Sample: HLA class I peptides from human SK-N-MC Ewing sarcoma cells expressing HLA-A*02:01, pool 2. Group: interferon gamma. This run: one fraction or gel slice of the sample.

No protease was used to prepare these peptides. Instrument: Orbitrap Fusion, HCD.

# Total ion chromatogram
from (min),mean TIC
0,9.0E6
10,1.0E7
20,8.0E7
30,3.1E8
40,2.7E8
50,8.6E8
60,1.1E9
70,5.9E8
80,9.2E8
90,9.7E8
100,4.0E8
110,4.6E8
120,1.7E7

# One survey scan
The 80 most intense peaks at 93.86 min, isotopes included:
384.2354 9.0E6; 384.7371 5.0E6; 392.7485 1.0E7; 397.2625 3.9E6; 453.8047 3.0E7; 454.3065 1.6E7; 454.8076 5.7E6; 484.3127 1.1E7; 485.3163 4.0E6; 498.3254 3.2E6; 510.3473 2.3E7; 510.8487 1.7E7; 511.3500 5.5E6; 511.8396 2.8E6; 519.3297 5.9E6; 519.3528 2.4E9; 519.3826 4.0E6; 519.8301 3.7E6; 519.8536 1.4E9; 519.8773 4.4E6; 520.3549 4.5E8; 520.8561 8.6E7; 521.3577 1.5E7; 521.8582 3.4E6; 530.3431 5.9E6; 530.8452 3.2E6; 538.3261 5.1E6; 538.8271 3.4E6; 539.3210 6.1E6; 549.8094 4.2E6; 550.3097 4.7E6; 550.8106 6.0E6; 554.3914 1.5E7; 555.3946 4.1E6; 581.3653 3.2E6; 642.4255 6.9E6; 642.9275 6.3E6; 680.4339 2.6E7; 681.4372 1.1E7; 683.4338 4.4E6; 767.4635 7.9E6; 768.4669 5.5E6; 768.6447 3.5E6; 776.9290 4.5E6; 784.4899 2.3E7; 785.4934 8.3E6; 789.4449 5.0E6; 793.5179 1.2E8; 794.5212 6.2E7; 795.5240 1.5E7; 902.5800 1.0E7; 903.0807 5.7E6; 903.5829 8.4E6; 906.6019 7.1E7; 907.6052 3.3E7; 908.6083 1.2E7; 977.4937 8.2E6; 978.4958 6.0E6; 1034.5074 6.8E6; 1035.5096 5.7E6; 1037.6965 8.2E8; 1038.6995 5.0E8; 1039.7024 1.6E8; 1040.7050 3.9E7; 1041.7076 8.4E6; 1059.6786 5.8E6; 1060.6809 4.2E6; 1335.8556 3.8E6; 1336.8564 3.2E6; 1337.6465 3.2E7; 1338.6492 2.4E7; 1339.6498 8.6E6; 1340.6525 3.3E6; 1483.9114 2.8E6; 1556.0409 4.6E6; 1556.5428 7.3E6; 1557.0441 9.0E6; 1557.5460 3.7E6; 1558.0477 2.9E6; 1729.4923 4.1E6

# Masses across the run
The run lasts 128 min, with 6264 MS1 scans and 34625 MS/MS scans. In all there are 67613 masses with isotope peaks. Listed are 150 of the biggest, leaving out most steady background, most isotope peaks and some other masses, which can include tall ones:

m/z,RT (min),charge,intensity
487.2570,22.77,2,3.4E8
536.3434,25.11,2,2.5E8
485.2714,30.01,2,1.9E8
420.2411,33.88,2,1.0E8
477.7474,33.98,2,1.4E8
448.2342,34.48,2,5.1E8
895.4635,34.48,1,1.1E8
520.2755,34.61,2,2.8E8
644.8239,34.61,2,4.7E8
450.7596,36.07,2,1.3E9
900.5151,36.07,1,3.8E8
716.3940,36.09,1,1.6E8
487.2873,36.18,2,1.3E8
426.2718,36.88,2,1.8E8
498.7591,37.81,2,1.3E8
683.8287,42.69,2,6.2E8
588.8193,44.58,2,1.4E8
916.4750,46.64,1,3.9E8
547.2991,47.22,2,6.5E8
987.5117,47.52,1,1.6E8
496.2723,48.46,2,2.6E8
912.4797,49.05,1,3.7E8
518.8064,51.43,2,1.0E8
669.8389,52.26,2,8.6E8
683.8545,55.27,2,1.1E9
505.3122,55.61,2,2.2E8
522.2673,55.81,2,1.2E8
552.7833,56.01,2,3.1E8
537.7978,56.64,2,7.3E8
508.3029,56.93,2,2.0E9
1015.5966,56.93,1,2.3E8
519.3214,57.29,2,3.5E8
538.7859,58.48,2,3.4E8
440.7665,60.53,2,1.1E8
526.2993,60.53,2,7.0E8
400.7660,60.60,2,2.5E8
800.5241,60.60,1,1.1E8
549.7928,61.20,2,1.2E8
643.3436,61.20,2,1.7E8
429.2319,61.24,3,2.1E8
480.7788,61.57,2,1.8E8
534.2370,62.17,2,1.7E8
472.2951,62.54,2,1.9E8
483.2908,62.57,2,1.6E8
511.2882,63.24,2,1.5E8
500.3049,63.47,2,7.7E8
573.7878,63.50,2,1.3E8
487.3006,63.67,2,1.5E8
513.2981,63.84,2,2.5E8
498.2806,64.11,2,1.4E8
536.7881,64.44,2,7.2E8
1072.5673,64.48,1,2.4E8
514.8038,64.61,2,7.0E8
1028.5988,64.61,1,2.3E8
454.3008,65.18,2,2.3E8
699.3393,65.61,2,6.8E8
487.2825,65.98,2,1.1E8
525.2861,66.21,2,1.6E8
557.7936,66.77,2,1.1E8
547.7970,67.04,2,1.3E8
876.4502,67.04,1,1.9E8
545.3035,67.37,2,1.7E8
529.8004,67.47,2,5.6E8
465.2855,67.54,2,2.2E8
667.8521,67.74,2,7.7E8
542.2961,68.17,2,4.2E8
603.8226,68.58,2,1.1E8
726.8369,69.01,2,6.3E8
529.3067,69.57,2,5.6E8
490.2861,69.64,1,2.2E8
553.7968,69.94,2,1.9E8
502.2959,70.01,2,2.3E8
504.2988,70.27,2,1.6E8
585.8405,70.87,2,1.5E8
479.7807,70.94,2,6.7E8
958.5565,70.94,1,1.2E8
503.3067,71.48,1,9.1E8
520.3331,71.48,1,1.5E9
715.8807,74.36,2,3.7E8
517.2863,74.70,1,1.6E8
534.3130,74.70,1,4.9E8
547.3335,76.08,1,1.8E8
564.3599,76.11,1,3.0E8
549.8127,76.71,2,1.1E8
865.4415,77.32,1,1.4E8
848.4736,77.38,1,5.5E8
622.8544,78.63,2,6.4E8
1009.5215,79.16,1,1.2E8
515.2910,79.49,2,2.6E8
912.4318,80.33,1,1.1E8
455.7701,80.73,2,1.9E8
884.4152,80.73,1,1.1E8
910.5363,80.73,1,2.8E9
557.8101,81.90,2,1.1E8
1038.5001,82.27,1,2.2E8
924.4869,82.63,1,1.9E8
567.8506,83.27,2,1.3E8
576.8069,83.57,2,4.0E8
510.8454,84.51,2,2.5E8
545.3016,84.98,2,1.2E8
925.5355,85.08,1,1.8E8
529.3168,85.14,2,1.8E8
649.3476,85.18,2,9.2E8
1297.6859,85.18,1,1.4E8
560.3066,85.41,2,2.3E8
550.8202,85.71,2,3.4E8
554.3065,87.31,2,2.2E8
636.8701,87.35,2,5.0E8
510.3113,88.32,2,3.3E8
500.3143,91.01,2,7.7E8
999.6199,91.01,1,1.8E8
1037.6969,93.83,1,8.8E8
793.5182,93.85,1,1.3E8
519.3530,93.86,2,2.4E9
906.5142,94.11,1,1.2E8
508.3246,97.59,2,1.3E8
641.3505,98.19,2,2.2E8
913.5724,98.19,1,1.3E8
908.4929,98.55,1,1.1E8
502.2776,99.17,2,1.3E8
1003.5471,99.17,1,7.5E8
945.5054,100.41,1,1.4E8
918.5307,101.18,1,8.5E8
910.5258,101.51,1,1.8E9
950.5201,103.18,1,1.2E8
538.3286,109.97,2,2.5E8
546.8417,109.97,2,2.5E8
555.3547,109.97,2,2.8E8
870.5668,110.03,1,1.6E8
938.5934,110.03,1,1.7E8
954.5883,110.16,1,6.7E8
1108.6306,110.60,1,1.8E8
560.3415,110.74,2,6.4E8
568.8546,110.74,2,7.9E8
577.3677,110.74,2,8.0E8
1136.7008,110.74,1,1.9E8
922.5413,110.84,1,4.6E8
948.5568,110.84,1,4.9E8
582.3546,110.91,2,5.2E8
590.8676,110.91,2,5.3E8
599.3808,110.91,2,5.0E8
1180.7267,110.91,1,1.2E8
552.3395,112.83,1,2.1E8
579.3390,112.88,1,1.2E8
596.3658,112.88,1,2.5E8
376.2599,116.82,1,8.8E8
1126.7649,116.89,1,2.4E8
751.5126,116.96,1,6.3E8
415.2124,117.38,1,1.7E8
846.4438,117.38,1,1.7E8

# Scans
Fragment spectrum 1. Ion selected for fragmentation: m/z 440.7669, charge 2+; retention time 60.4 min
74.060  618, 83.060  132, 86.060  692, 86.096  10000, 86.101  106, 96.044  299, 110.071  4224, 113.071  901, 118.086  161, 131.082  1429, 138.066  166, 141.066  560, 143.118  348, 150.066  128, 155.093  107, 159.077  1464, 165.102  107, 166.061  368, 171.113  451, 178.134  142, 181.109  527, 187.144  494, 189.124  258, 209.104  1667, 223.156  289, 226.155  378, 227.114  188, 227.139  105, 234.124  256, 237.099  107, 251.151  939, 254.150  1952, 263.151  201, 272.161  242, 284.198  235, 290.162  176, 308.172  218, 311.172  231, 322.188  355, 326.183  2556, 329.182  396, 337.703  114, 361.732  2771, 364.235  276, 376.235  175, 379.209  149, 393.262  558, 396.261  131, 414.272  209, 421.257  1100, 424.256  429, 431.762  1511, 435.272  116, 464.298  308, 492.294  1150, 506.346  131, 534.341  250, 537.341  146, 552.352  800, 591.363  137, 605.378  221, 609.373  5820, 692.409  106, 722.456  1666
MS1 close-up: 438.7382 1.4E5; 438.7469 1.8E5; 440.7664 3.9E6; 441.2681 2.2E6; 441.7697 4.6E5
Possible identities:
- GTIGLIHAV (prob. 99%)
Annotation:
74.060  618 "Imm-T", 83.060  132 "?", 86.060  692 "?", 86.096  10000 "Imm-L/I", 86.101  106 "?", 96.044  299 "?", 110.071  4224 "Imm-H", 113.071  901 "?", 118.086  161 "y1", 131.082  1429 "a2", 138.066  166 "?", 141.066  560 "b2-H2O", 143.118  348 "?", 150.066  128 "?", 155.093  107 "?", 159.077  1464 "b2", 165.102  107 "?", 166.061  368 "?", 171.113  451 "y2-H2O", 178.134  142 "?", 181.109  527 "internal HA-CO", 187.144  494 "?", 189.124  258 "y2", 209.104  1667 "internal HA", 223.156  289 "internal IH-CO", 226.155  378 "?", 227.114  188 "?", 227.139  105 "?", 234.124  256 "?", 237.099  107 "?", 251.151  939 "internal IH", 254.150  1952 "b3-H2O", 263.151  201 "?", 272.161  242 "b3", 284.198  235 "internal IGL", 290.162  176 "?", 308.172  218 "y3-H2O", 311.172  231 "b4-H2O", 322.188  355 "internal IHA", 326.183  2556 "y3", 329.182  396 "b4", 337.703  114 "b7-H2O^2+", 361.732  2771 "y7^2+", 364.235  276 "internal LIH", 376.235  175 "?", 379.209  149 "?", 393.262  558 "?", 396.261  131 "?", 414.272  209 "?", 421.257  1100 "y4-H2O", 424.256  429 "b5-H2O", 431.762  1511 "precursor-H2O^2+", 435.272  116 "internal LIHA", 464.298  308 "?", 492.294  1150 "?", 506.346  131 "?", 534.341  250 "?", 537.341  146 "b6-H2O", 552.352  800 "y5", 591.363  137 "?", 605.378  221 "?", 609.373  5820 "y6", 692.409  106 "b7", 722.456  1666 "y7"

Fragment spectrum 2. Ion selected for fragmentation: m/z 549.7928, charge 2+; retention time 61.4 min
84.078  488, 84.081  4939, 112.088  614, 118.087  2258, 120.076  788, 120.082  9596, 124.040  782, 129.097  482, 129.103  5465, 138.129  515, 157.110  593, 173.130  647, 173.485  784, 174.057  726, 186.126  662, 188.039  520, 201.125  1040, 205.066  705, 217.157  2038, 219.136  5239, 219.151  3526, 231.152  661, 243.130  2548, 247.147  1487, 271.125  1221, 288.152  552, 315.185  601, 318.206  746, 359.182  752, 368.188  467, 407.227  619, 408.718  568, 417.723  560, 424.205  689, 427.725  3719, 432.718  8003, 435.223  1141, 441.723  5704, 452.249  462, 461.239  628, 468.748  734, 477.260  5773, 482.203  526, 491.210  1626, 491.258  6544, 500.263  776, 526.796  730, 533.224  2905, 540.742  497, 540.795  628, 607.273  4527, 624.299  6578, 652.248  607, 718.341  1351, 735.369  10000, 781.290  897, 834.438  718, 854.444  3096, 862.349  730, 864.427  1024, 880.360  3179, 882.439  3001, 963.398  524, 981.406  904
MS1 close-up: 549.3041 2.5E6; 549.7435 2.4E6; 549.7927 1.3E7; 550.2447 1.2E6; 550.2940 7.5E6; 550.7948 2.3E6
Possible identities:
- RMFDGKFVV (prob. 99%)
Annotation:
84.078  488 "?", 84.081  4939 "Imm-K-NH3", 112.088  614 "Imm-R-NH3", 118.087  2258 "y1", 120.076  788 "?", 120.082  9596 "Imm-F", 124.040  782 "?", 129.097  482 "?", 129.103  5465 "?", 138.129  515 "?", 157.110  593 "?", 173.130  647 "?", 173.485  784 "?", 174.057  726 "?", 186.126  662 "internal GK", 188.039  520 "?", 201.125  1040 "?", 205.066  705 "?", 217.157  2038 "y2", 219.136  5239 "?", 219.151  3526 "internal FV-CO", 231.152  661 "?", 243.130  2548 "?", 247.147  1487 "internal FV", 271.125  1221 "b2-NH3", 288.152  552 "b2", 315.185  601 "?", 318.206  746 "?", 359.182  752 "b6-H2O^2+", 368.188  467 "b6^2+", 407.227  619 "a3", 408.718  568 "?", 417.723  560 "?", 424.205  689 "?", 427.725  3719 "?", 432.718  8003 "b7-H2O^2+", 435.223  1141 "b3", 441.723  5704 "b7^2+", 452.249  462 "?", 461.239  628 "?", 468.748  734 "?", 477.260  5773 "?", 482.203  526 "?", 491.210  1626 "?", 491.258  6544 "b8^2+", 500.263  776 "?", 526.796  730 "?", 533.224  2905 "b4-NH3", 540.742  497 "?", 540.795  628 "precursor-H2O^2+", 607.273  4527 "b5", 624.299  6578 "?", 652.248  607 "?", 718.341  1351 "b6-NH3", 735.369  10000 "b6", 781.290  897 "?", 834.438  718 "?", 854.444  3096 "a7", 862.349  730 "?", 864.427  1024 "b7-H2O", 880.360  3179 "?", 882.439  3001 "b7", 963.398  524 "?", 981.406  904 "?"

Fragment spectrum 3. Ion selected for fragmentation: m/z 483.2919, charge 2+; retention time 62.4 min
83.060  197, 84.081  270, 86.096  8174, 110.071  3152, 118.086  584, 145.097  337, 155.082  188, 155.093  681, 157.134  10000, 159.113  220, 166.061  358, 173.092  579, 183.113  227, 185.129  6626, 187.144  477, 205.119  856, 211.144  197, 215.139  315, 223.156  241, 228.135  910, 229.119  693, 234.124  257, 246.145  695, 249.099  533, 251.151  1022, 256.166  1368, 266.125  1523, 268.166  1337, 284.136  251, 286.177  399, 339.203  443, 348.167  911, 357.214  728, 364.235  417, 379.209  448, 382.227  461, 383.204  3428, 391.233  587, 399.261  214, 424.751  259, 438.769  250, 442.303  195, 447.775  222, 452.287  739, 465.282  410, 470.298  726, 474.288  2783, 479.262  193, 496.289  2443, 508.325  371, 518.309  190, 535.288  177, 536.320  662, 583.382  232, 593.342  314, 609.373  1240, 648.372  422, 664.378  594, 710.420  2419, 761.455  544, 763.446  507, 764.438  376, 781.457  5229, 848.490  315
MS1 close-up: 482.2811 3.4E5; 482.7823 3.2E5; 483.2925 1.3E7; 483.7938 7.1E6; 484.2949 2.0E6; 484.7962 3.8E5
Possible identities:
- ALATLIHQV (prob. 99%)
Annotation:
83.060  197 "?", 84.081  270 "?", 86.096  8174 "Imm-L/I", 110.071  3152 "Imm-H", 118.086  584 "y1", 145.097  337 "internal AT-CO", 155.082  188 "internal AT-H2O", 155.093  681 "?", 157.134  10000 "a2", 159.113  220 "?", 166.061  358 "?", 173.092  579 "internal AT", 183.113  227 "?", 185.129  6626 "b2", 187.144  477 "internal TL-CO", 205.119  856 "?", 211.144  197 "?", 215.139  315 "internal TL", 223.156  241 "internal IH-CO", 228.135  910 "y2-H2O", 229.119  693 "y2-NH3", 234.124  257 "?", 246.145  695 "y2", 249.099  533 "?", 251.151  1022 "internal IH", 256.166  1368 "b3", 266.125  1523 "internal HQ", 268.166  1337 "internal LAT-H2O", 284.136  251 "?", 286.177  399 "internal LAT", 339.203  443 "b4-H2O", 348.167  911 "?", 357.214  728 "b4", 364.235  417 "internal LIH", 379.209  448 "internal IHQ", 382.227  461 "y7-H2O^2+", 383.204  3428 "y3", 391.233  587 "y7^2+", 399.261  214 "internal LATL", 424.751  259 "b8^2+", 438.769  250 "y8-H2O^2+", 442.303  195 "a5", 447.775  222 "y8^2+", 452.287  739 "b5-H2O", 465.282  410 "internal TLIH", 470.298  726 "b5", 474.288  2783 "precursor-H2O^2+", 479.262  193 "y4-NH3", 496.289  2443 "y4", 508.325  371 "?", 518.309  190 "?", 535.288  177 "?", 536.320  662 "?", 583.382  232 "b6", 593.342  314 "?", 609.373  1240 "y5", 648.372  422 "?", 664.378  594 "?", 710.420  2419 "y6", 761.455  544 "?", 763.446  507 "y7-H2O", 764.438  376 "y7-NH3", 781.457  5229 "y7", 848.490  315 "?"
Further peaks fit a co-eluting peptide: KATAYILSV, charge 2, m/z 483.29; its peaks: y2 205.119, b5 535.288, b6 648.372, b7 761.455, b8 848.490

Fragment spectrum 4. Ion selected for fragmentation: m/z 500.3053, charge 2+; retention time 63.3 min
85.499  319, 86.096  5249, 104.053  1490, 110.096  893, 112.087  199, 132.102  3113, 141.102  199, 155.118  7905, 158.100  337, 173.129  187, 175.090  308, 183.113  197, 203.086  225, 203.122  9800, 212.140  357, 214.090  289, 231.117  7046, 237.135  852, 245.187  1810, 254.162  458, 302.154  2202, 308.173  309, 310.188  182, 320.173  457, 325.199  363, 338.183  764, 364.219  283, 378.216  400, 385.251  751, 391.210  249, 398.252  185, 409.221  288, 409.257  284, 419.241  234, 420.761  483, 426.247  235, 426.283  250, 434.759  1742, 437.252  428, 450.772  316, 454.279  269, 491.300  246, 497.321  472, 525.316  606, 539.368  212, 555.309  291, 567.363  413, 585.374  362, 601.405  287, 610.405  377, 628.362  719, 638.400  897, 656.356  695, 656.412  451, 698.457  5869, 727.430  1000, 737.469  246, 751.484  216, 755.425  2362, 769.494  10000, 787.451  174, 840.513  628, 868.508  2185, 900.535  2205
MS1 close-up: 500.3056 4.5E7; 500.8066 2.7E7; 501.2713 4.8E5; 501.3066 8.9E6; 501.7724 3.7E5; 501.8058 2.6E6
Possible identities:
- VMAPRTVLL (prob. 99%)
Annotation:
85.499  319 "?", 86.096  5249 "Imm-L/I", 104.053  1490 "Imm-M", 110.096  893 "?", 112.087  199 "Imm-R-NH3", 132.102  3113 "y1", 141.102  199 "?", 155.118  7905 "?", 158.100  337 "?", 173.129  187 "?", 175.090  308 "internal MA-CO", 183.113  197 "?", 203.086  225 "internal MA", 203.122  9800 "a2", 212.140  357 "?", 214.090  289 "?", 231.117  7046 "b2", 237.135  852 "?", 245.187  1810 "y2", 254.162  458 "internal PR", 302.154  2202 "b3", 308.173  309 "?", 310.188  182 "?", 320.173  457 "b6-NH3^2+", 325.199  363 "internal APR", 338.183  764 "?", 364.219  283 "?", 378.216  400 "b7^2+", 385.251  751 "y7^2+", 391.210  249 "?", 398.252  185 "?", 409.221  288 "?", 409.257  284 "?", 419.241  234 "?", 420.761  483 "?", 426.247  235 "b8-NH3^2+", 426.283  250 "?", 434.759  1742 "b8^2+", 437.252  428 "?", 450.772  316 "y8^2+", 454.279  269 "internal PRTV", 491.300  246 "precursor-H2O^2+", 497.321  472 "?", 525.316  606 "?", 539.368  212 "?", 555.309  291 "b5", 567.363  413 "internal PRTVL", 585.374  362 "?", 601.405  287 "y5", 610.405  377 "?", 628.362  719 "a6", 638.400  897 "?", 656.356  695 "b6", 656.412  451 "?", 698.457  5869 "y6", 727.430  1000 "a7", 737.469  246 "?", 751.484  216 "y7-H2O", 755.425  2362 "b7", 769.494  10000 "y7", 787.451  174 "?", 840.513  628 "a8", 868.508  2185 "b8", 900.535  2205 "y8"

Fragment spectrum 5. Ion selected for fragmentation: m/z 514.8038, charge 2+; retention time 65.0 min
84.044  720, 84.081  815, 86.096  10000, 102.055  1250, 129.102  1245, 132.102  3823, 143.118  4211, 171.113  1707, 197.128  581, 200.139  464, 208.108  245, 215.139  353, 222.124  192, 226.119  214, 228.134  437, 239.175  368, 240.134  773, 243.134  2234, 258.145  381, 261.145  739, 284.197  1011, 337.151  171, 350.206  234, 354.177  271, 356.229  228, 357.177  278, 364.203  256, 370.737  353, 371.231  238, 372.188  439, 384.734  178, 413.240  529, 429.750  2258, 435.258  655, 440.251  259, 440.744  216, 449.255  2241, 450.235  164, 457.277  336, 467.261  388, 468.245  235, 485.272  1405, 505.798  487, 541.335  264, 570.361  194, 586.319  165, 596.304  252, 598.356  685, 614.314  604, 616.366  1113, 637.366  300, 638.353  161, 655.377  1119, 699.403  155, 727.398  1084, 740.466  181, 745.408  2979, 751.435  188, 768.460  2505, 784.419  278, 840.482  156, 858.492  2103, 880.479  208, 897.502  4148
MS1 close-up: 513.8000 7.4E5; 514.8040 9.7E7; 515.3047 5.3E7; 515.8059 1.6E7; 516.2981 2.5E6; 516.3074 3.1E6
Possible identities:
- GLIEKNIEL (prob. 99%)
Annotation:
84.044  720 "Imm-E-H2O", 84.081  815 "Imm-K-NH3", 86.096  10000 "Imm-L/I", 102.055  1250 "Imm-E", 129.102  1245 "?", 132.102  3823 "y1", 143.118  4211 "a2", 171.113  1707 "b2", 197.128  581 "?", 200.139  464 "internal NI-CO", 208.108  245 "?", 215.139  353 "?", 222.124  192 "?", 226.119  214 "?", 228.134  437 "internal NI", 239.175  368 "?", 240.134  773 "internal EK-H2O", 243.134  2234 "y2-H2O", 258.145  381 "internal EK", 261.145  739 "y2", 284.197  1011 "b3", 337.151  171 "?", 350.206  234 "?", 354.177  271 "internal EKN-H2O", 356.229  228 "internal KNI", 357.177  278 "internal NIE", 364.203  256 "y6-H2O^2+", 370.737  353 "?", 371.231  238 "internal IEK", 372.188  439 "internal EKN", 384.734  178 "b7^2+", 413.240  529 "b4", 429.750  2258 "y7^2+", 435.258  655 "?", 440.251  259 "b8-H2O^2+", 440.744  216 "b8-NH3^2+", 449.255  2241 "b8^2+", 450.235  164 "?", 457.277  336 "?", 467.261  388 "?", 468.245  235 "?", 485.272  1405 "internal IEKN", 505.798  487 "precursor-H2O^2+", 541.335  264 "b5", 570.361  194 "?", 586.319  165 "?", 596.304  252 "?", 598.356  685 "y5-H2O", 614.314  604 "?", 616.366  1113 "y5", 637.366  300 "b6-H2O", 638.353  161 "b6-NH3", 655.377  1119 "b6", 699.403  155 "?", 727.398  1084 "y6-H2O", 740.466  181 "a7", 745.408  2979 "y6", 751.435  188 "b7-NH3", 768.460  2505 "b7", 784.419  278 "?", 840.482  156 "y7-H2O", 858.492  2103 "y7", 880.479  208 "b8-NH3", 897.502  4148 "b8"

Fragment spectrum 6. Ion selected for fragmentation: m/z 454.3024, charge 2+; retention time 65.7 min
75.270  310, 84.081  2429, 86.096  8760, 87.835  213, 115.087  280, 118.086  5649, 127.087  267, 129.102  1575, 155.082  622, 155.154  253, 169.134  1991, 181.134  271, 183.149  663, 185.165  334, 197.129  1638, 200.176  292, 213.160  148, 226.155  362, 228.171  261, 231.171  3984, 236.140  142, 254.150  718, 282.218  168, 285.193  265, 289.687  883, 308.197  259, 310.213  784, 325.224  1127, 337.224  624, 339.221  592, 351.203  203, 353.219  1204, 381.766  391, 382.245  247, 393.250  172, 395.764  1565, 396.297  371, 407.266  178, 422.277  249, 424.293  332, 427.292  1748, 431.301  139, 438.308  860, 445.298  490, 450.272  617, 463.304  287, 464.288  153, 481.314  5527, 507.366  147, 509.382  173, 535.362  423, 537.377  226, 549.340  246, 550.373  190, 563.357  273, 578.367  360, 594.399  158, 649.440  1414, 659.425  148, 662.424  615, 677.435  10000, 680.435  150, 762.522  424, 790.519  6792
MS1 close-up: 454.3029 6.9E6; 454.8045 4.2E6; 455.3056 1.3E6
Possible identities:
- KVGPVPVLV (prob. 99%)
Annotation:
75.270  310 "?", 84.081  2429 "Imm-K-NH3", 86.096  8760 "Imm-L/I", 87.835  213 "?", 115.087  280 "?", 118.086  5649 "y1", 127.087  267 "internal GP-CO", 129.102  1575 "?", 155.082  622 "internal GP", 155.154  253 "?", 169.134  1991 "internal PV-CO", 181.134  271 "?", 183.149  663 "?", 185.165  334 "?", 197.129  1638 "internal PV", 200.176  292 "a2", 213.160  148 "y2-H2O", 226.155  362 "?", 228.171  261 "b2", 231.171  3984 "y2", 236.140  142 "?", 254.150  718 "internal VGP", 282.218  168 "?", 285.193  265 "b3", 289.687  883 "b6^2+", 308.197  259 "?", 310.213  784 "internal PVL", 325.224  1127 "?", 337.224  624 "?", 339.221  592 "b7^2+", 351.203  203 "internal GPVP", 353.219  1204 "internal VGPV", 381.766  391 "?", 382.245  247 "b4", 393.250  172 "internal PVPV", 395.764  1565 "b8^2+", 396.297  371 "?", 407.266  178 "?", 422.277  249 "?", 424.293  332 "?", 427.292  1748 "y4", 431.301  139 "?", 438.308  860 "?", 445.298  490 "precursor-H2O^2+", 450.272  617 "?", 463.304  287 "b5-H2O", 464.288  153 "b5-NH3", 481.314  5527 "b5", 507.366  147 "?", 509.382  173 "?", 535.362  423 "?", 537.377  226 "?", 549.340  246 "?", 550.373  190 "a6", 563.357  273 "?", 578.367  360 "b6", 594.399  158 "?", 649.440  1414 "a7", 659.425  148 "b7-H2O", 662.424  615 "?", 677.435  10000 "b7", 680.435  150 "y7", 762.522  424 "a8", 790.519  6792 "b8"

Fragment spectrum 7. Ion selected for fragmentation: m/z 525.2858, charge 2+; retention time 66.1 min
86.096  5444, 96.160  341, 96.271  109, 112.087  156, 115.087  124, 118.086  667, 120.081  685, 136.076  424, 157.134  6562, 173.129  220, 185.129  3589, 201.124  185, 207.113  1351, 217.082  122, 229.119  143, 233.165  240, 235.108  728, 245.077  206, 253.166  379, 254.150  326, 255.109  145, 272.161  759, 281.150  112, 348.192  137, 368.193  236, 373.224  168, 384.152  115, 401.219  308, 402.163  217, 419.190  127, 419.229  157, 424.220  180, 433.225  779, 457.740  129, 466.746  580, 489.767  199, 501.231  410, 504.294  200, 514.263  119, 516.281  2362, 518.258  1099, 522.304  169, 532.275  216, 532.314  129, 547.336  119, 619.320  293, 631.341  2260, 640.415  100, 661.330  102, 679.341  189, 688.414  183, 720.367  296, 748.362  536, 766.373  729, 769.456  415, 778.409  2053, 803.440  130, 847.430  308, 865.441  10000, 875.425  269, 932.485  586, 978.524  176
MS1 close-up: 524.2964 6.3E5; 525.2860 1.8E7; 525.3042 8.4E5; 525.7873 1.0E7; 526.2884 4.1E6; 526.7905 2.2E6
Possible identities:
- ALSFIRDEV (prob. 99%)
Annotation:
86.096  5444 "Imm-L/I", 96.160  341 "?", 96.271  109 "?", 112.087  156 "Imm-R-NH3", 115.087  124 "?", 118.086  667 "y1", 120.081  685 "Imm-F", 136.076  424 "?", 157.134  6562 "a2", 173.129  220 "internal LS-CO", 185.129  3589 "b2", 201.124  185 "internal LS", 207.113  1351 "internal SF-CO", 217.082  122 "internal DE-CO", 229.119  143 "y2-H2O", 233.165  240 "?", 235.108  728 "internal SF", 245.077  206 "internal DE", 253.166  379 "?", 254.150  326 "b3-H2O", 255.109  145 "?", 272.161  759 "b3", 281.150  112 "?", 348.192  137 "internal LSF", 368.193  236 "?", 373.224  168 "?", 384.152  115 "?", 401.219  308 "b4-H2O", 402.163  217 "?", 419.190  127 "?", 419.229  157 "b4", 424.220  180 "y7-H2O^2+", 433.225  779 "y7^2+", 457.740  129 "b8-H2O^2+", 466.746  580 "b8^2+", 489.767  199 "y8^2+", 501.231  410 "y4-NH3", 504.294  200 "internal SFIR", 514.263  119 "internal IRDE", 516.281  2362 "precursor-H2O^2+", 518.258  1099 "y4", 522.304  169 "?", 532.275  216 "?", 532.314  129 "b5", 547.336  119 "?", 619.320  293 "?", 631.341  2260 "y5", 640.415  100 "?", 661.330  102 "?", 679.341  189 "?", 688.414  183 "b6", 720.367  296 "?", 748.362  536 "?", 766.373  729 "?", 769.456  415 "?", 778.409  2053 "y6", 803.440  130 "b7", 847.430  308 "y7-H2O", 865.441  10000 "y7", 875.425  269 "?", 932.485  586 "b8", 978.524  176 "y8"

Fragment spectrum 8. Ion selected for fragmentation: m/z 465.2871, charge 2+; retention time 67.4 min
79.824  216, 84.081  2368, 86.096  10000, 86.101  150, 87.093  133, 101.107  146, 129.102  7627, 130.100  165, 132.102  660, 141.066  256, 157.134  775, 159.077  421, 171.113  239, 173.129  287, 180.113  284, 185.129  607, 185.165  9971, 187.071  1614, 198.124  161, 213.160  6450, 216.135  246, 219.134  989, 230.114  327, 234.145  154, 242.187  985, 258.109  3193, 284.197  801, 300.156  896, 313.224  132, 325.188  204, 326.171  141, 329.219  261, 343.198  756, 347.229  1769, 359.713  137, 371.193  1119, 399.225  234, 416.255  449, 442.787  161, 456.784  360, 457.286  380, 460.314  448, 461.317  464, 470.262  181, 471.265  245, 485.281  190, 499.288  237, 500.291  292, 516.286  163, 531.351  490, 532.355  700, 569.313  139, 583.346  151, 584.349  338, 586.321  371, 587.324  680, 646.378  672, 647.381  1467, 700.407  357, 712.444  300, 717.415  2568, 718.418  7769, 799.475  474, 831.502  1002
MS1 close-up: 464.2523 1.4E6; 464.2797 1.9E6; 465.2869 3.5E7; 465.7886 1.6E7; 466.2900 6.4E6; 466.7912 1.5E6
Possible identities:
- VLADALKSI (prob. 99%)
Annotation:
79.824  216 "?", 84.081  2368 "Imm-K-NH3", 86.096  10000 "Imm-L/I", 86.101  150 "?", 87.093  133 "?", 101.107  146 "Imm-K", 129.102  7627 "?", 130.100  165 "?", 132.102  660 "y1", 141.066  256 "?", 157.134  775 "internal LA-CO", 159.077  421 "internal AD-CO", 171.113  239 "?", 173.129  287 "?", 180.113  284 "?", 185.129  607 "internal LA", 185.165  9971 "a2", 187.071  1614 "internal AD", 198.124  161 "internal KS-H2O", 213.160  6450 "b2", 216.135  246 "internal KS", 219.134  989 "y2", 230.114  327 "?", 234.145  154 "?", 242.187  985 "internal LK", 258.109  3193 "internal ADA", 284.197  801 "b3", 300.156  896 "internal LAD", 313.224  132 "internal ALK", 325.188  204 "?", 326.171  141 "?", 329.219  261 "y3-H2O", 343.198  756 "?", 347.229  1769 "y3", 359.713  137 "?", 371.193  1119 "internal LADA", 399.225  234 "b4", 416.255  449 "?", 442.787  161 "?", 456.784  360 "?", 457.286  380 "?", 460.314  448 "y4", 461.317  464 "?", 470.262  181 "b5", 471.265  245 "?", 485.281  190 "?", 499.288  237 "?", 500.291  292 "?", 516.286  163 "?", 531.351  490 "y5", 532.355  700 "?", 569.313  139 "?", 583.346  151 "b6", 584.349  338 "?", 586.321  371 "?", 587.324  680 "?", 646.378  672 "y6", 647.381  1467 "?", 700.407  357 "?", 712.444  300 "?", 717.415  2568 "y7", 718.418  7769 "?", 799.475  474 "?", 831.502  1002 "?"

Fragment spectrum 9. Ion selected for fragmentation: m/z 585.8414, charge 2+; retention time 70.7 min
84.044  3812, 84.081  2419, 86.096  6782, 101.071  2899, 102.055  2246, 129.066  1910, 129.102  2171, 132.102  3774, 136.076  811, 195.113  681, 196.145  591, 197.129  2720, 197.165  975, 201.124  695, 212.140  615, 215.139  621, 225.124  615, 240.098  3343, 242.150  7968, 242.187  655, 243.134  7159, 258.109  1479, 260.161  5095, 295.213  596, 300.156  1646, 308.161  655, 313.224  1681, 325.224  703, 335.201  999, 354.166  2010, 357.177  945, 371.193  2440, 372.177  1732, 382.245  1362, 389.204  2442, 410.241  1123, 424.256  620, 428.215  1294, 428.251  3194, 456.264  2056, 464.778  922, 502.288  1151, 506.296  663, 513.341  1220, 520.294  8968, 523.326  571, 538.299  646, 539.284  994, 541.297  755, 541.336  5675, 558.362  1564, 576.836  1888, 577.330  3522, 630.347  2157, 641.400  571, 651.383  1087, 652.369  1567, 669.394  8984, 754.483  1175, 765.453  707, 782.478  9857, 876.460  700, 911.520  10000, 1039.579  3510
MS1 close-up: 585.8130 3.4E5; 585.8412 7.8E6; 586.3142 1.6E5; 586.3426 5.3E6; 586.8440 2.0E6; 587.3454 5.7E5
Possible identities:
- KLADIQIEQL (prob. 99%)
Annotation:
84.044  3812 "Imm-E-H2O", 84.081  2419 "Imm-K-NH3", 86.096  6782 "Imm-L/I", 101.071  2899 "Imm-Q", 102.055  2246 "Imm-E", 129.066  1910 "?", 129.102  2171 "?", 132.102  3774 "y1", 136.076  811 "?", 195.113  681 "?", 196.145  591 "?", 197.129  2720 "?", 197.165  975 "?", 201.124  695 "?", 212.140  615 "?", 215.139  621 "?", 225.124  615 "?", 240.098  3343 "internal EQ-H2O", 242.150  7968 "y2-H2O", 242.187  655 "b2", 243.134  7159 "y2-NH3", 258.109  1479 "internal EQ", 260.161  5095 "y2", 295.213  596 "b3-H2O", 300.156  1646 "internal LAD", 308.161  655 "?", 313.224  1681 "b3", 325.224  703 "?", 335.201  999 "b6^2+", 354.166  2010 "?", 357.177  945 "internal DIQ", 371.193  2440 "y3-H2O", 372.177  1732 "y3-NH3", 382.245  1362 "?", 389.204  2442 "y3", 410.241  1123 "b4-H2O", 424.256  620 "?", 428.215  1294 "internal ADIQ", 428.251  3194 "b4", 456.264  2056 "b8^2+", 464.778  922 "?", 502.288  1151 "y4", 506.296  663 "?", 513.341  1220 "a5", 520.294  8968 "b9^2+", 523.326  571 "b5-H2O", 538.299  646 "?", 539.284  994 "?", 541.297  755 "?", 541.336  5675 "b5", 558.362  1564 "?", 576.836  1888 "precursor-H2O^2+", 577.330  3522 "precursor-NH3^2+", 630.347  2157 "y5", 641.400  571 "a6", 651.383  1087 "b6-H2O", 652.369  1567 "b6-NH3", 669.394  8984 "b6", 754.483  1175 "a7", 765.453  707 "b7-NH3", 782.478  9857 "b7", 876.460  700 "?", 911.520  10000 "b8", 1039.579  3510 "b9"

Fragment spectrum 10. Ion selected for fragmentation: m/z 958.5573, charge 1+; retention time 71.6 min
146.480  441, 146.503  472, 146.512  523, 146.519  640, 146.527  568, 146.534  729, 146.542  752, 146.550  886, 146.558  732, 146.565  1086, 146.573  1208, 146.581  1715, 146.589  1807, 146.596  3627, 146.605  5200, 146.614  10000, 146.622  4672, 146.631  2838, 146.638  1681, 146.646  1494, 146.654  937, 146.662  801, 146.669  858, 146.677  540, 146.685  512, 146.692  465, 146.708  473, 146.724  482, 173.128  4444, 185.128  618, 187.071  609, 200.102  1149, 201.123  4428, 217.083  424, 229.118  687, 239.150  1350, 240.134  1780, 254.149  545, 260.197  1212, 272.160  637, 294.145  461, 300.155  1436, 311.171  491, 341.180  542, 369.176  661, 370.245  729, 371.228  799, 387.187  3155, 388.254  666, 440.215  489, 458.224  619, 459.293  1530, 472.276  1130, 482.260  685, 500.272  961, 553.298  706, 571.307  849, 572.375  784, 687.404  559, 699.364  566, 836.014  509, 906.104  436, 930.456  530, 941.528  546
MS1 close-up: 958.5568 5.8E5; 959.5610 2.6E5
Possible identities:
- SLADIAQKL (prob. 99%)
Annotation:
146.480  441 "?", 146.503  472 "?", 146.512  523 "?", 146.519  640 "?", 146.527  568 "?", 146.534  729 "?", 146.542  752 "?", 146.550  886 "?", 146.558  732 "?", 146.565  1086 "?", 146.573  1208 "?", 146.581  1715 "?", 146.589  1807 "?", 146.596  3627 "?", 146.605  5200 "?", 146.614  10000 "?", 146.622  4672 "?", 146.631  2838 "?", 146.638  1681 "?", 146.646  1494 "?", 146.654  937 "?", 146.662  801 "?", 146.669  858 "?", 146.677  540 "?", 146.685  512 "?", 146.692  465 "?", 146.708  473 "?", 146.724  482 "?", 173.128  4444 "a2", 185.128  618 "?", 187.071  609 "?", 200.102  1149 "?", 201.123  4428 "b2", 217.083  424 "?", 229.118  687 "?", 239.150  1350 "?", 240.134  1780 "?", 254.149  545 "?", 260.197  1212 "y2", 272.160  637 "b3", 294.145  461 "?", 300.155  1436 "internal LAD", 311.171  491 "?", 341.180  542 "?", 369.176  661 "b4-H2O", 370.245  729 "y3-H2O", 371.228  799 "?", 387.187  3155 "b4", 388.254  666 "y3", 440.215  489 "?", 458.224  619 "?", 459.293  1530 "y4", 472.276  1130 "a5", 482.260  685 "b5-H2O", 500.272  961 "b5", 553.298  706 "b6-H2O", 571.307  849 "b6", 572.375  784 "y5", 687.404  559 "y6", 699.364  566 "b7", 836.014  509 "?", 906.104  436 "?", 930.456  530 "?", 941.528  546 "precursor-NH3"

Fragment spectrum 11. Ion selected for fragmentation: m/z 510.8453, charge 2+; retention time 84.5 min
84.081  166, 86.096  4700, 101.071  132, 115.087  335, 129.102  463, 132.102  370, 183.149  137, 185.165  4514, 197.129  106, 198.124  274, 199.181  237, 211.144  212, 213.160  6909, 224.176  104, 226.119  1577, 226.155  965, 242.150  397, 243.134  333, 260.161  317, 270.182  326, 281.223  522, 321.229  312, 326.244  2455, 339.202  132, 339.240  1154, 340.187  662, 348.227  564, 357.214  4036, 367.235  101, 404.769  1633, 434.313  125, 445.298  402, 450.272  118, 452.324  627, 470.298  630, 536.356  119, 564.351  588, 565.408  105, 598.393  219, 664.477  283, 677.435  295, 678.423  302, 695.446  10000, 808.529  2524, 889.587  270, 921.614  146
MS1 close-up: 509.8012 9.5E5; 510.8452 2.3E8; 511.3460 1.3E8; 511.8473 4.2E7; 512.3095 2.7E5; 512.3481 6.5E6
Possible identities:
- VLIPKLPQL (prob. 99%)
Annotation:
84.081  166 "Imm-K-NH3", 86.096  4700 "Imm-L/I", 101.071  132 "Imm-Q", 115.087  335 "?", 129.102  463 "?", 132.102  370 "y1", 183.149  137 "internal IP-CO", 185.165  4514 "a2", 197.129  106 "?", 198.124  274 "internal PQ-CO", 199.181  237 "?", 211.144  212 "internal IP", 213.160  6909 "b2", 224.176  104 "?", 226.119  1577 "internal PQ", 226.155  965 "internal PK", 242.150  397 "y2-H2O", 243.134  333 "y2-NH3", 260.161  317 "y2", 270.182  326 "?", 281.223  522 "?", 321.229  312 "?", 326.244  2455 "b3", 339.202  132 "y3-H2O", 339.240  1154 "internal IPK", 340.187  662 "y3-NH3", 348.227  564 "y6^2+", 357.214  4036 "y3", 367.235  101 "?", 404.769  1633 "y7^2+", 434.313  125 "?", 445.298  402 "b8^2+", 450.272  118 "?", 452.324  627 "internal LIPK", 470.298  630 "y4", 536.356  119 "?", 564.351  588 "internal PKLPQ", 565.408  105 "?", 598.393  219 "y5", 664.477  283 "b6", 677.435  295 "?", 678.423  302 "y6-NH3", 695.446  10000 "y6", 808.529  2524 "y7", 889.587  270 "b8", 921.614  146 "y8"

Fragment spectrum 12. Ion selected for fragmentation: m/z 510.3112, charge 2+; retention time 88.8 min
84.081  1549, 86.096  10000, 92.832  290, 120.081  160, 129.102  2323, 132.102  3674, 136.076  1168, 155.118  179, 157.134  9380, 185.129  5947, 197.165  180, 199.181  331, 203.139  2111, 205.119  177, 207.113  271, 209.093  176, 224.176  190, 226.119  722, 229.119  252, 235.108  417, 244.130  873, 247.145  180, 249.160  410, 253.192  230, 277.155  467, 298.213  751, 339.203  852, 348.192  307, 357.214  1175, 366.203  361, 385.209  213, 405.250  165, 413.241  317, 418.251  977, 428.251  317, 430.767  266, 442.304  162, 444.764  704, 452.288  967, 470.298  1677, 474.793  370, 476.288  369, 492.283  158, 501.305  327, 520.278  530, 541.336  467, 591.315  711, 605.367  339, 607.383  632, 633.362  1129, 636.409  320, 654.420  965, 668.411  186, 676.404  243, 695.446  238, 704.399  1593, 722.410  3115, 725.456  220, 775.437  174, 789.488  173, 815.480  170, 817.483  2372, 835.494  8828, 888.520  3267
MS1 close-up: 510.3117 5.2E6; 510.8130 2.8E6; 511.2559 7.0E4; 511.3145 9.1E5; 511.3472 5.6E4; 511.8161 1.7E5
Possible identities:
- ALLDKLYAL (prob. 99%)
Annotation:
84.081  1549 "Imm-K-NH3", 86.096  10000 "Imm-L/I", 92.832  290 "?", 120.081  160 "?", 129.102  2323 "?", 132.102  3674 "y1", 136.076  1168 "Imm-Y", 155.118  179 "?", 157.134  9380 "a2", 185.129  5947 "b2", 197.165  180 "?", 199.181  331 "?", 203.139  2111 "y2", 205.119  177 "?", 207.113  271 "internal YA-CO", 209.093  176 "?", 224.176  190 "?", 226.119  722 "?", 229.119  252 "internal LD", 235.108  417 "internal YA", 244.130  873 "internal DK", 247.145  180 "?", 249.160  410 "internal LY-CO", 253.192  230 "?", 277.155  467 "internal LY", 298.213  751 "b3", 339.203  852 "?", 348.192  307 "y3-H2O", 357.214  1175 "internal LDK", 366.203  361 "y3", 385.209  213 "?", 405.250  165 "internal KLY", 413.241  317 "b4", 418.251  977 "y7^2+", 428.251  317 "?", 430.767  266 "?", 442.304  162 "?", 444.764  704 "b8^2+", 452.288  967 "?", 470.298  1677 "internal LLDK", 474.793  370 "y8^2+", 476.288  369 "internal KLYA", 492.283  158 "?", 501.305  327 "precursor-H2O^2+", 520.278  530 "internal DKLY", 541.336  467 "b5", 591.315  711 "?", 605.367  339 "?", 607.383  632 "y5", 633.362  1129 "?", 636.409  320 "b6-H2O", 654.420  965 "b6", 668.411  186 "?", 676.404  243 "?", 695.446  238 "?", 704.399  1593 "y6-H2O", 722.410  3115 "y6", 725.456  220 "?", 775.437  174 "?", 789.488  173 "a7", 815.480  170 "?", 817.483  2372 "b7", 835.494  8828 "y7", 888.520  3267 "b8"

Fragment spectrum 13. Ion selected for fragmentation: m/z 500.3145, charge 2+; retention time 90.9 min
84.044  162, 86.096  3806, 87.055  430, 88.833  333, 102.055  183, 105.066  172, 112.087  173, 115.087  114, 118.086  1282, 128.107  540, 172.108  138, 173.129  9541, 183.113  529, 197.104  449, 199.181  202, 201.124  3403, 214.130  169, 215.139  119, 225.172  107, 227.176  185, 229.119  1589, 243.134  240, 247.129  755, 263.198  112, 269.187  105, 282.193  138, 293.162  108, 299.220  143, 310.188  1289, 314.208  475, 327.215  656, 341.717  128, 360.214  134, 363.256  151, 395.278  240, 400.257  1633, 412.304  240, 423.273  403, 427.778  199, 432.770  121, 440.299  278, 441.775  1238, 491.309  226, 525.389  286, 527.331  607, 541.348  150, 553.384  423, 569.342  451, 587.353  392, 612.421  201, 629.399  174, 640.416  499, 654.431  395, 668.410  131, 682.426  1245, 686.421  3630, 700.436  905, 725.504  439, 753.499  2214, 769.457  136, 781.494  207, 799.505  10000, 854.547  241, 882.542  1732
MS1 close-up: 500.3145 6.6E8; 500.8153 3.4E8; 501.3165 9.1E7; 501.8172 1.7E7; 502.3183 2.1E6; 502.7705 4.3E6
Possible identities:
- SIIGRLLEV (prob. 99%)
Annotation:
84.044  162 "Imm-E-H2O", 86.096  3806 "Imm-L/I", 87.055  430 "?", 88.833  333 "?", 102.055  183 "Imm-E", 105.066  172 "?", 112.087  173 "Imm-R-NH3", 115.087  114 "?", 118.086  1282 "y1", 128.107  540 "?", 172.108  138 "?", 173.129  9541 "a2", 183.113  529 "b2-H2O", 197.104  449 "?", 199.181  202 "internal II-CO", 201.124  3403 "b2", 214.130  169 "internal GR", 215.139  119 "internal LE-CO", 225.172  107 "?", 227.176  185 "internal II", 229.119  1589 "y2-H2O", 243.134  240 "internal LE", 247.129  755 "y2", 263.198  112 "?", 269.187  105 "?", 282.193  138 "?", 293.162  108 "?", 299.220  143 "?", 310.188  1289 "?", 314.208  475 "b3", 327.215  656 "internal IGR", 341.717  128 "?", 360.214  134 "y3", 363.256  151 "?", 395.278  240 "?", 400.257  1633 "y7^2+", 412.304  240 "?", 423.273  403 "?", 427.778  199 "?", 432.770  121 "b8-H2O^2+", 440.299  278 "internal IIGR", 441.775  1238 "b8^2+", 491.309  226 "precursor-H2O^2+", 525.389  286 "?", 527.331  607 "b5", 541.348  150 "?", 553.384  423 "?", 569.342  451 "?", 587.353  392 "?", 612.421  201 "a6", 629.399  174 "y5", 640.416  499 "b6", 654.431  395 "?", 668.410  131 "y6-H2O", 682.426  1245 "?", 686.421  3630 "y6", 700.436  905 "?", 725.504  439 "a7", 753.499  2214 "b7", 769.457  136 "?", 781.494  207 "y7-H2O", 799.505  10000 "y7", 854.547  241 "a8", 882.542  1732 "b8"

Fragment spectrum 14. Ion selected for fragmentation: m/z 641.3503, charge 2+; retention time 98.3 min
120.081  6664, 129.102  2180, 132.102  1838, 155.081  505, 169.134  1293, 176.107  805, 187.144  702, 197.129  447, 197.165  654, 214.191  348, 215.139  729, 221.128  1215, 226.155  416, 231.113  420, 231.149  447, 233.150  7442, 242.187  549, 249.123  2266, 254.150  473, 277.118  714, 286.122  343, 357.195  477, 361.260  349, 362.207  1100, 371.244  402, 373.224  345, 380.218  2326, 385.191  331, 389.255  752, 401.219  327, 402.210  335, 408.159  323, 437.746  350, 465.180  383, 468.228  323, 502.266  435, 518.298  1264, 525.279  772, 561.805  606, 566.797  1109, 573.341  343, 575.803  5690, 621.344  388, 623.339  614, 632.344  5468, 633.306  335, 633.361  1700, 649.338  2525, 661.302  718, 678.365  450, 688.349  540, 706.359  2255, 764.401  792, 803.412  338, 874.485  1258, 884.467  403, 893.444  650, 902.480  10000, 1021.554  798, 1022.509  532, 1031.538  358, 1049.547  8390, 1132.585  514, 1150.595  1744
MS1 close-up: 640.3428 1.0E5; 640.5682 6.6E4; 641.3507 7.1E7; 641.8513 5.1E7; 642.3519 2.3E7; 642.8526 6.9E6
Possible identities:
- KIFEMGPVFTL (prob. 99%)
Annotation:
120.081  6664 "Imm-F", 129.102  2180 "?", 132.102  1838 "y1", 155.081  505 "internal GP", 169.134  1293 "internal PV-CO", 176.107  805 "?", 187.144  702 "?", 197.129  447 "internal PV", 197.165  654 "?", 214.191  348 "a2", 215.139  729 "y2-H2O", 221.128  1215 "internal FT-CO", 226.155  416 "?", 231.113  420 "internal FT-H2O", 231.149  447 "?", 233.150  7442 "y2", 242.187  549 "b2", 249.123  2266 "internal FT", 254.150  473 "internal GPV", 277.118  714 "internal FE", 286.122  343 "internal MGP", 357.195  477 "?", 361.260  349 "a3", 362.207  1100 "y3-H2O", 371.244  402 "b3-H2O", 373.224  345 "?", 380.218  2326 "y3", 385.191  331 "internal MGPV", 389.255  752 "b3", 401.219  327 "internal GPVF", 402.210  335 "b7^2+", 408.159  323 "internal FEM", 437.746  350 "?", 465.180  383 "internal FEMG", 468.228  323 "?", 502.266  435 "?", 518.298  1264 "b4", 525.279  772 "b9^2+", 561.805  606 "?", 566.797  1109 "b10-H2O^2+", 573.341  343 "?", 575.803  5690 "b10^2+", 621.344  388 "a5", 623.339  614 "?", 632.344  5468 "precursor-H2O^2+", 633.306  335 "?", 633.361  1700 "y6", 649.338  2525 "b5", 661.302  718 "?", 678.365  450 "a6", 688.349  540 "b6-H2O", 706.359  2255 "b6", 764.401  792 "y7", 803.412  338 "b7", 874.485  1258 "a8", 884.467  403 "b8-H2O", 893.444  650 "y8", 902.480  10000 "b8", 1021.554  798 "a9", 1022.509  532 "y9-H2O", 1031.538  358 "b9-H2O", 1049.547  8390 "b9", 1132.585  514 "b10-H2O", 1150.595  1744 "b10"

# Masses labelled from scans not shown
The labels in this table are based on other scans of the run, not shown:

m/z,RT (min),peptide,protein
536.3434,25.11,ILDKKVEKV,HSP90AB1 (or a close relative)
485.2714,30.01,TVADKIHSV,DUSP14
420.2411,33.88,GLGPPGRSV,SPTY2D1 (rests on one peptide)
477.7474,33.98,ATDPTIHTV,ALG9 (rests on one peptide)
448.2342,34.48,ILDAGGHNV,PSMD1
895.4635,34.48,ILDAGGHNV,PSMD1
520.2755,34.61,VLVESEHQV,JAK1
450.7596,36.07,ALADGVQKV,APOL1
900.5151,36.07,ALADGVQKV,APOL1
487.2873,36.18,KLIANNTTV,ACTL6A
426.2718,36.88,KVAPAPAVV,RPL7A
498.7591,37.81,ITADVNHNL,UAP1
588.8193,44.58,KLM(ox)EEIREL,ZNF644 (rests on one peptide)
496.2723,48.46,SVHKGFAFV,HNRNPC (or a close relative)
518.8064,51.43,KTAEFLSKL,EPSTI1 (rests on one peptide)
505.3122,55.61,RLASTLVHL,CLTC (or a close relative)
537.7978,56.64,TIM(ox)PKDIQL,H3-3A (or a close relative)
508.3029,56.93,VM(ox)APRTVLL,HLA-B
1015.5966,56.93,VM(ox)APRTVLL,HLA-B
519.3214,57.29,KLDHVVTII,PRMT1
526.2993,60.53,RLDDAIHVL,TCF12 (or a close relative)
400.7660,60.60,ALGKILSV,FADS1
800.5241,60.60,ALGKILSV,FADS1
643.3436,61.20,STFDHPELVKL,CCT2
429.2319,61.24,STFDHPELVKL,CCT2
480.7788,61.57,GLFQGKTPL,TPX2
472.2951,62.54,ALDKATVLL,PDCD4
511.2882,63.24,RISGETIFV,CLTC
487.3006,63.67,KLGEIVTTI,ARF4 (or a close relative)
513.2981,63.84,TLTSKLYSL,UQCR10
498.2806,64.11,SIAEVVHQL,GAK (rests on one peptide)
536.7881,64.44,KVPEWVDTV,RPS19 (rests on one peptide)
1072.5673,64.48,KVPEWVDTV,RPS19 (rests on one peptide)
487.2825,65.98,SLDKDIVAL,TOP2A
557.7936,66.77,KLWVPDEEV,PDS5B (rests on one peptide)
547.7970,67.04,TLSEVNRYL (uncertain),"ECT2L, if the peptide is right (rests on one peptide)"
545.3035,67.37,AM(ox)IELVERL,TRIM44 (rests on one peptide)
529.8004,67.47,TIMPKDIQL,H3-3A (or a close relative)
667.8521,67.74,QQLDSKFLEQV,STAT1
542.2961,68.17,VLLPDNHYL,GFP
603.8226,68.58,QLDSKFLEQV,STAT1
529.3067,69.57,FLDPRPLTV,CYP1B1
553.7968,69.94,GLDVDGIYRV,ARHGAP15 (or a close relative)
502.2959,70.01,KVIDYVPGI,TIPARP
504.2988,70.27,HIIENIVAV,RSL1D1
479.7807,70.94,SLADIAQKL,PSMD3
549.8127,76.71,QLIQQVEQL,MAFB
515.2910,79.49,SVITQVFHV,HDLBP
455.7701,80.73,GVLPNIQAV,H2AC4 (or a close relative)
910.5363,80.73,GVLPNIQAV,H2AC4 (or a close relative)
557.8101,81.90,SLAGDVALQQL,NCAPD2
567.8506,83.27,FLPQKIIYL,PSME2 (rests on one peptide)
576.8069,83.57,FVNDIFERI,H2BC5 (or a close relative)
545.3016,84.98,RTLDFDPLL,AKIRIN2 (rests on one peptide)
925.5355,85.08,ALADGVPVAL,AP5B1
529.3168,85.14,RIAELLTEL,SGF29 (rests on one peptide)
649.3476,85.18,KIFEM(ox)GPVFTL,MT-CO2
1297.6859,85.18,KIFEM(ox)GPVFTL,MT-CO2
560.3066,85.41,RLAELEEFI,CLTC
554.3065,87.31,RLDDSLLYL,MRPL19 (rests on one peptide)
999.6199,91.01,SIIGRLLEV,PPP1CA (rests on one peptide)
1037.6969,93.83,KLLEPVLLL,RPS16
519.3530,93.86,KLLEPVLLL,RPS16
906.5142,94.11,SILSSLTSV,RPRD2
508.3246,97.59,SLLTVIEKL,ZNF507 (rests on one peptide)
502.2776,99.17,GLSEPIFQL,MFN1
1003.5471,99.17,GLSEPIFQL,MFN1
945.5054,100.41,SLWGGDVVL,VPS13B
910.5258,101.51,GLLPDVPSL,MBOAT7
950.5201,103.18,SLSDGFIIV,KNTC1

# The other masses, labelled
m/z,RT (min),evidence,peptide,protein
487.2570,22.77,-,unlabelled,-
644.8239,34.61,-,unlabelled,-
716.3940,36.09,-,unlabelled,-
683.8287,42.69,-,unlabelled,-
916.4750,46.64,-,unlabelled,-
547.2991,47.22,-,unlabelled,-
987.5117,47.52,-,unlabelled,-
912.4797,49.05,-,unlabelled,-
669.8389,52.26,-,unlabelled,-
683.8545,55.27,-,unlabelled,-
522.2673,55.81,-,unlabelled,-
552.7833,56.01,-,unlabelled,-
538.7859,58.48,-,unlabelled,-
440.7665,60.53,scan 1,GTIGLIHAV,UCHL1
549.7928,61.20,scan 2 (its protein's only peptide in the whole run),RMFDGKFVV,UHMK1 (rests on one peptide)
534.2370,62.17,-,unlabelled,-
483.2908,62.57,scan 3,ALATLIHQV,COPS7A
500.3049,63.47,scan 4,VMAPRTVLL,HLA-B
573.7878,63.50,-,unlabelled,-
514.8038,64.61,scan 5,GLIEKNIEL,DNMT1
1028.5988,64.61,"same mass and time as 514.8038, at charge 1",GLIEKNIEL,DNMT1
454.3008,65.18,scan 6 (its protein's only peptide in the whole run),KVGPVPVLV,SEC61B (rests on one peptide)
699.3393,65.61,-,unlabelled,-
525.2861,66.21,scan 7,ALSFIRDEV,NCKAP1L
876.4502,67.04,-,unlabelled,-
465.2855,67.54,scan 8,VLADALKSI,RPS15A
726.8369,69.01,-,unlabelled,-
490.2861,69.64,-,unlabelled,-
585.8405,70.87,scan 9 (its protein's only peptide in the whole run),KLADIQIEQL,PFDN1 (rests on one peptide)
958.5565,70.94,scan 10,SLADIAQKL,PSMD3
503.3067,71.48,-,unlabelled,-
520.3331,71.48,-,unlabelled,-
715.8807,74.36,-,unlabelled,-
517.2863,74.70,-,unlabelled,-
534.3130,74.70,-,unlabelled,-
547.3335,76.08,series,"probably a PEG-type polymer or detergent, in a series 44.026 Da apart in neutral mass",-
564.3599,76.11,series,"probably a PEG-type polymer or detergent, in a series 44.026 Da apart in neutral mass",-
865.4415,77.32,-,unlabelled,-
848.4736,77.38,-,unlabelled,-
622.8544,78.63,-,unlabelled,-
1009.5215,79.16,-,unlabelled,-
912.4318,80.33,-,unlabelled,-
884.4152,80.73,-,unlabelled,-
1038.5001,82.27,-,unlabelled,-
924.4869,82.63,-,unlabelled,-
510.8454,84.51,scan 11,VLIPKLPQL,ORMDL3
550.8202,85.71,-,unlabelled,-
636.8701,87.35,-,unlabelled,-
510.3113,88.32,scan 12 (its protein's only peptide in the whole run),ALLDKLYAL,IMP3 (rests on one peptide)
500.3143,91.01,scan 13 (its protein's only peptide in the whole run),SIIGRLLEV,PPP1CA (rests on one peptide)
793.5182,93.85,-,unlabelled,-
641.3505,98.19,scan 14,KIFEMGPVFTL,MT-CO2
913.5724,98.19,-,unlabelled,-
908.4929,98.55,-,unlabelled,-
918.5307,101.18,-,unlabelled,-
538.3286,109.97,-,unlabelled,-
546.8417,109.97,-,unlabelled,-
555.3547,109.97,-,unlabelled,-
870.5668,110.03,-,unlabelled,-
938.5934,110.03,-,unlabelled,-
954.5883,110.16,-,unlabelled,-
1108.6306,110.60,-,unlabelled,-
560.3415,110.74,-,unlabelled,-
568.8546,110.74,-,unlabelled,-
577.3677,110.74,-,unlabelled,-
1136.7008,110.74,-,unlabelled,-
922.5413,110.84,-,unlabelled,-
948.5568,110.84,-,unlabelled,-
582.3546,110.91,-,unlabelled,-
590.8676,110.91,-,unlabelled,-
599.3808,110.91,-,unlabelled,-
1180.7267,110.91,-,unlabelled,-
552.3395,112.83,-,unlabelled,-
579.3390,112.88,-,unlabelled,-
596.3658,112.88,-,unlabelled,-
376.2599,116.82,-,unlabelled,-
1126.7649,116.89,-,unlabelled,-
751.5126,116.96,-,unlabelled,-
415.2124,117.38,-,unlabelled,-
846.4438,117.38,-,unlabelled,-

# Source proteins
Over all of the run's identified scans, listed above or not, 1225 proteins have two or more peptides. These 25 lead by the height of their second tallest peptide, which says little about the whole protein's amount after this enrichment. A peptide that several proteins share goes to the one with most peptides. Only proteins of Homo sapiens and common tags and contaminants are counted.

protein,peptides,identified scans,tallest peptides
"Clathrin heavy chain 1 (CLTC, Q00610)",8,47,2.3E8 2.2E8 1.5E8
"Signal transducer and activator of transcription 1-alpha/beta (STAT1, P42224)",8,52,7.7E8 1.1E8 4.8E7
"26S proteasome non-ATPase regulatory subunit 3 (PSMD3, O43242)",8,36,6.7E8 6.5E7 2.0E7
"HLA class I histocompatibility antigen, B alpha chain (HLA-B, P01889)",10,95,2.0E9 6.2E7 1.5E6
"Heat shock protein HSP 90-beta (HSP90AB1, P08238)",7,25,2.5E8 5.5E7 1.2E7
"Dynein axonemal assembly factor 5 (DNAAF5, Q86Y56)",4,17,7.1E7 4.8E7 3.4E6
"Guanylate-binding protein 1 (GBP1, P32455)",4,22,7.1E7 4.5E7 4.6E6
"Histone H2A type 1-B/E (H2AC4, P04908) (or a close relative)",5,21,1.9E8 4.0E7 5.3E5
"DNA topoisomerase 2-alpha (TOP2A, P11388)",6,22,1.1E8 3.8E7 1.4E7
"Interleukin enhancer-binding factor 2 (ILF2, Q12905)",3,12,4.7E7 3.6E7 1.7E7
"Clustered mitochondria protein homolog (CLUH, O75153)",4,17,3.9E7 3.5E7 8.5E6
"Coatomer subunit gamma-1 (COPG1, Q9Y678)",6,20,9.5E7 3.1E7 5.4E6
"Small ribosomal subunit protein uS8 (RPS15A, P62244)",2,10,2.2E8 3.1E7
"U1 small nuclear ribonucleoprotein C (SNRPC, P09234)",2,9,4.6E7 2.3E7
"5'-3' exoribonuclease 1 (XRN1, Q8IZH2)",2,4,2.7E7 2.3E7
"Plectin (PLEC, Q15149)",16,32,2.4E7 2.1E7 5.5E6
"Spectrin alpha chain, non-erythrocytic 1 (SPTAN1, Q13813)",12,20,2.7E7 2.1E7 3.0E6
"Ubiquitin-associated protein 2-like (UBAP2L, Q14157)",3,12,2.7E7 1.9E7 2.2E5
"V-type proton ATPase subunit C 1 (ATP6V1C1, P21283)",2,9,2.0E7 1.9E7
"Guanine nucleotide-binding protein G(I)/G(S)/G(T) subunit beta-1 (GNB1, P62873)",6,15,2.1E7 1.8E7 1.6E7
"Heat shock cognate 71 kDa protein (HSPA8, P11142)",8,39,4.4E7 1.7E7 1.3E7
"G2/mitotic-specific cyclin-B1 (CCNB1, P14635)",3,15,4.6E7 1.7E7 8.4E5
"DNA-dependent protein kinase catalytic subunit (PRKDC, P78527)",20,47,6.2E7 1.6E7 6.7E6
"Telomere-associated protein RIF1 (RIF1, Q5UIP0)",6,18,1.6E7 1.6E7 5.2E6
"Large ribosomal subunit protein uL30 (RPL7, P18124)",3,11,2.4E7 1.5E7 2.0E6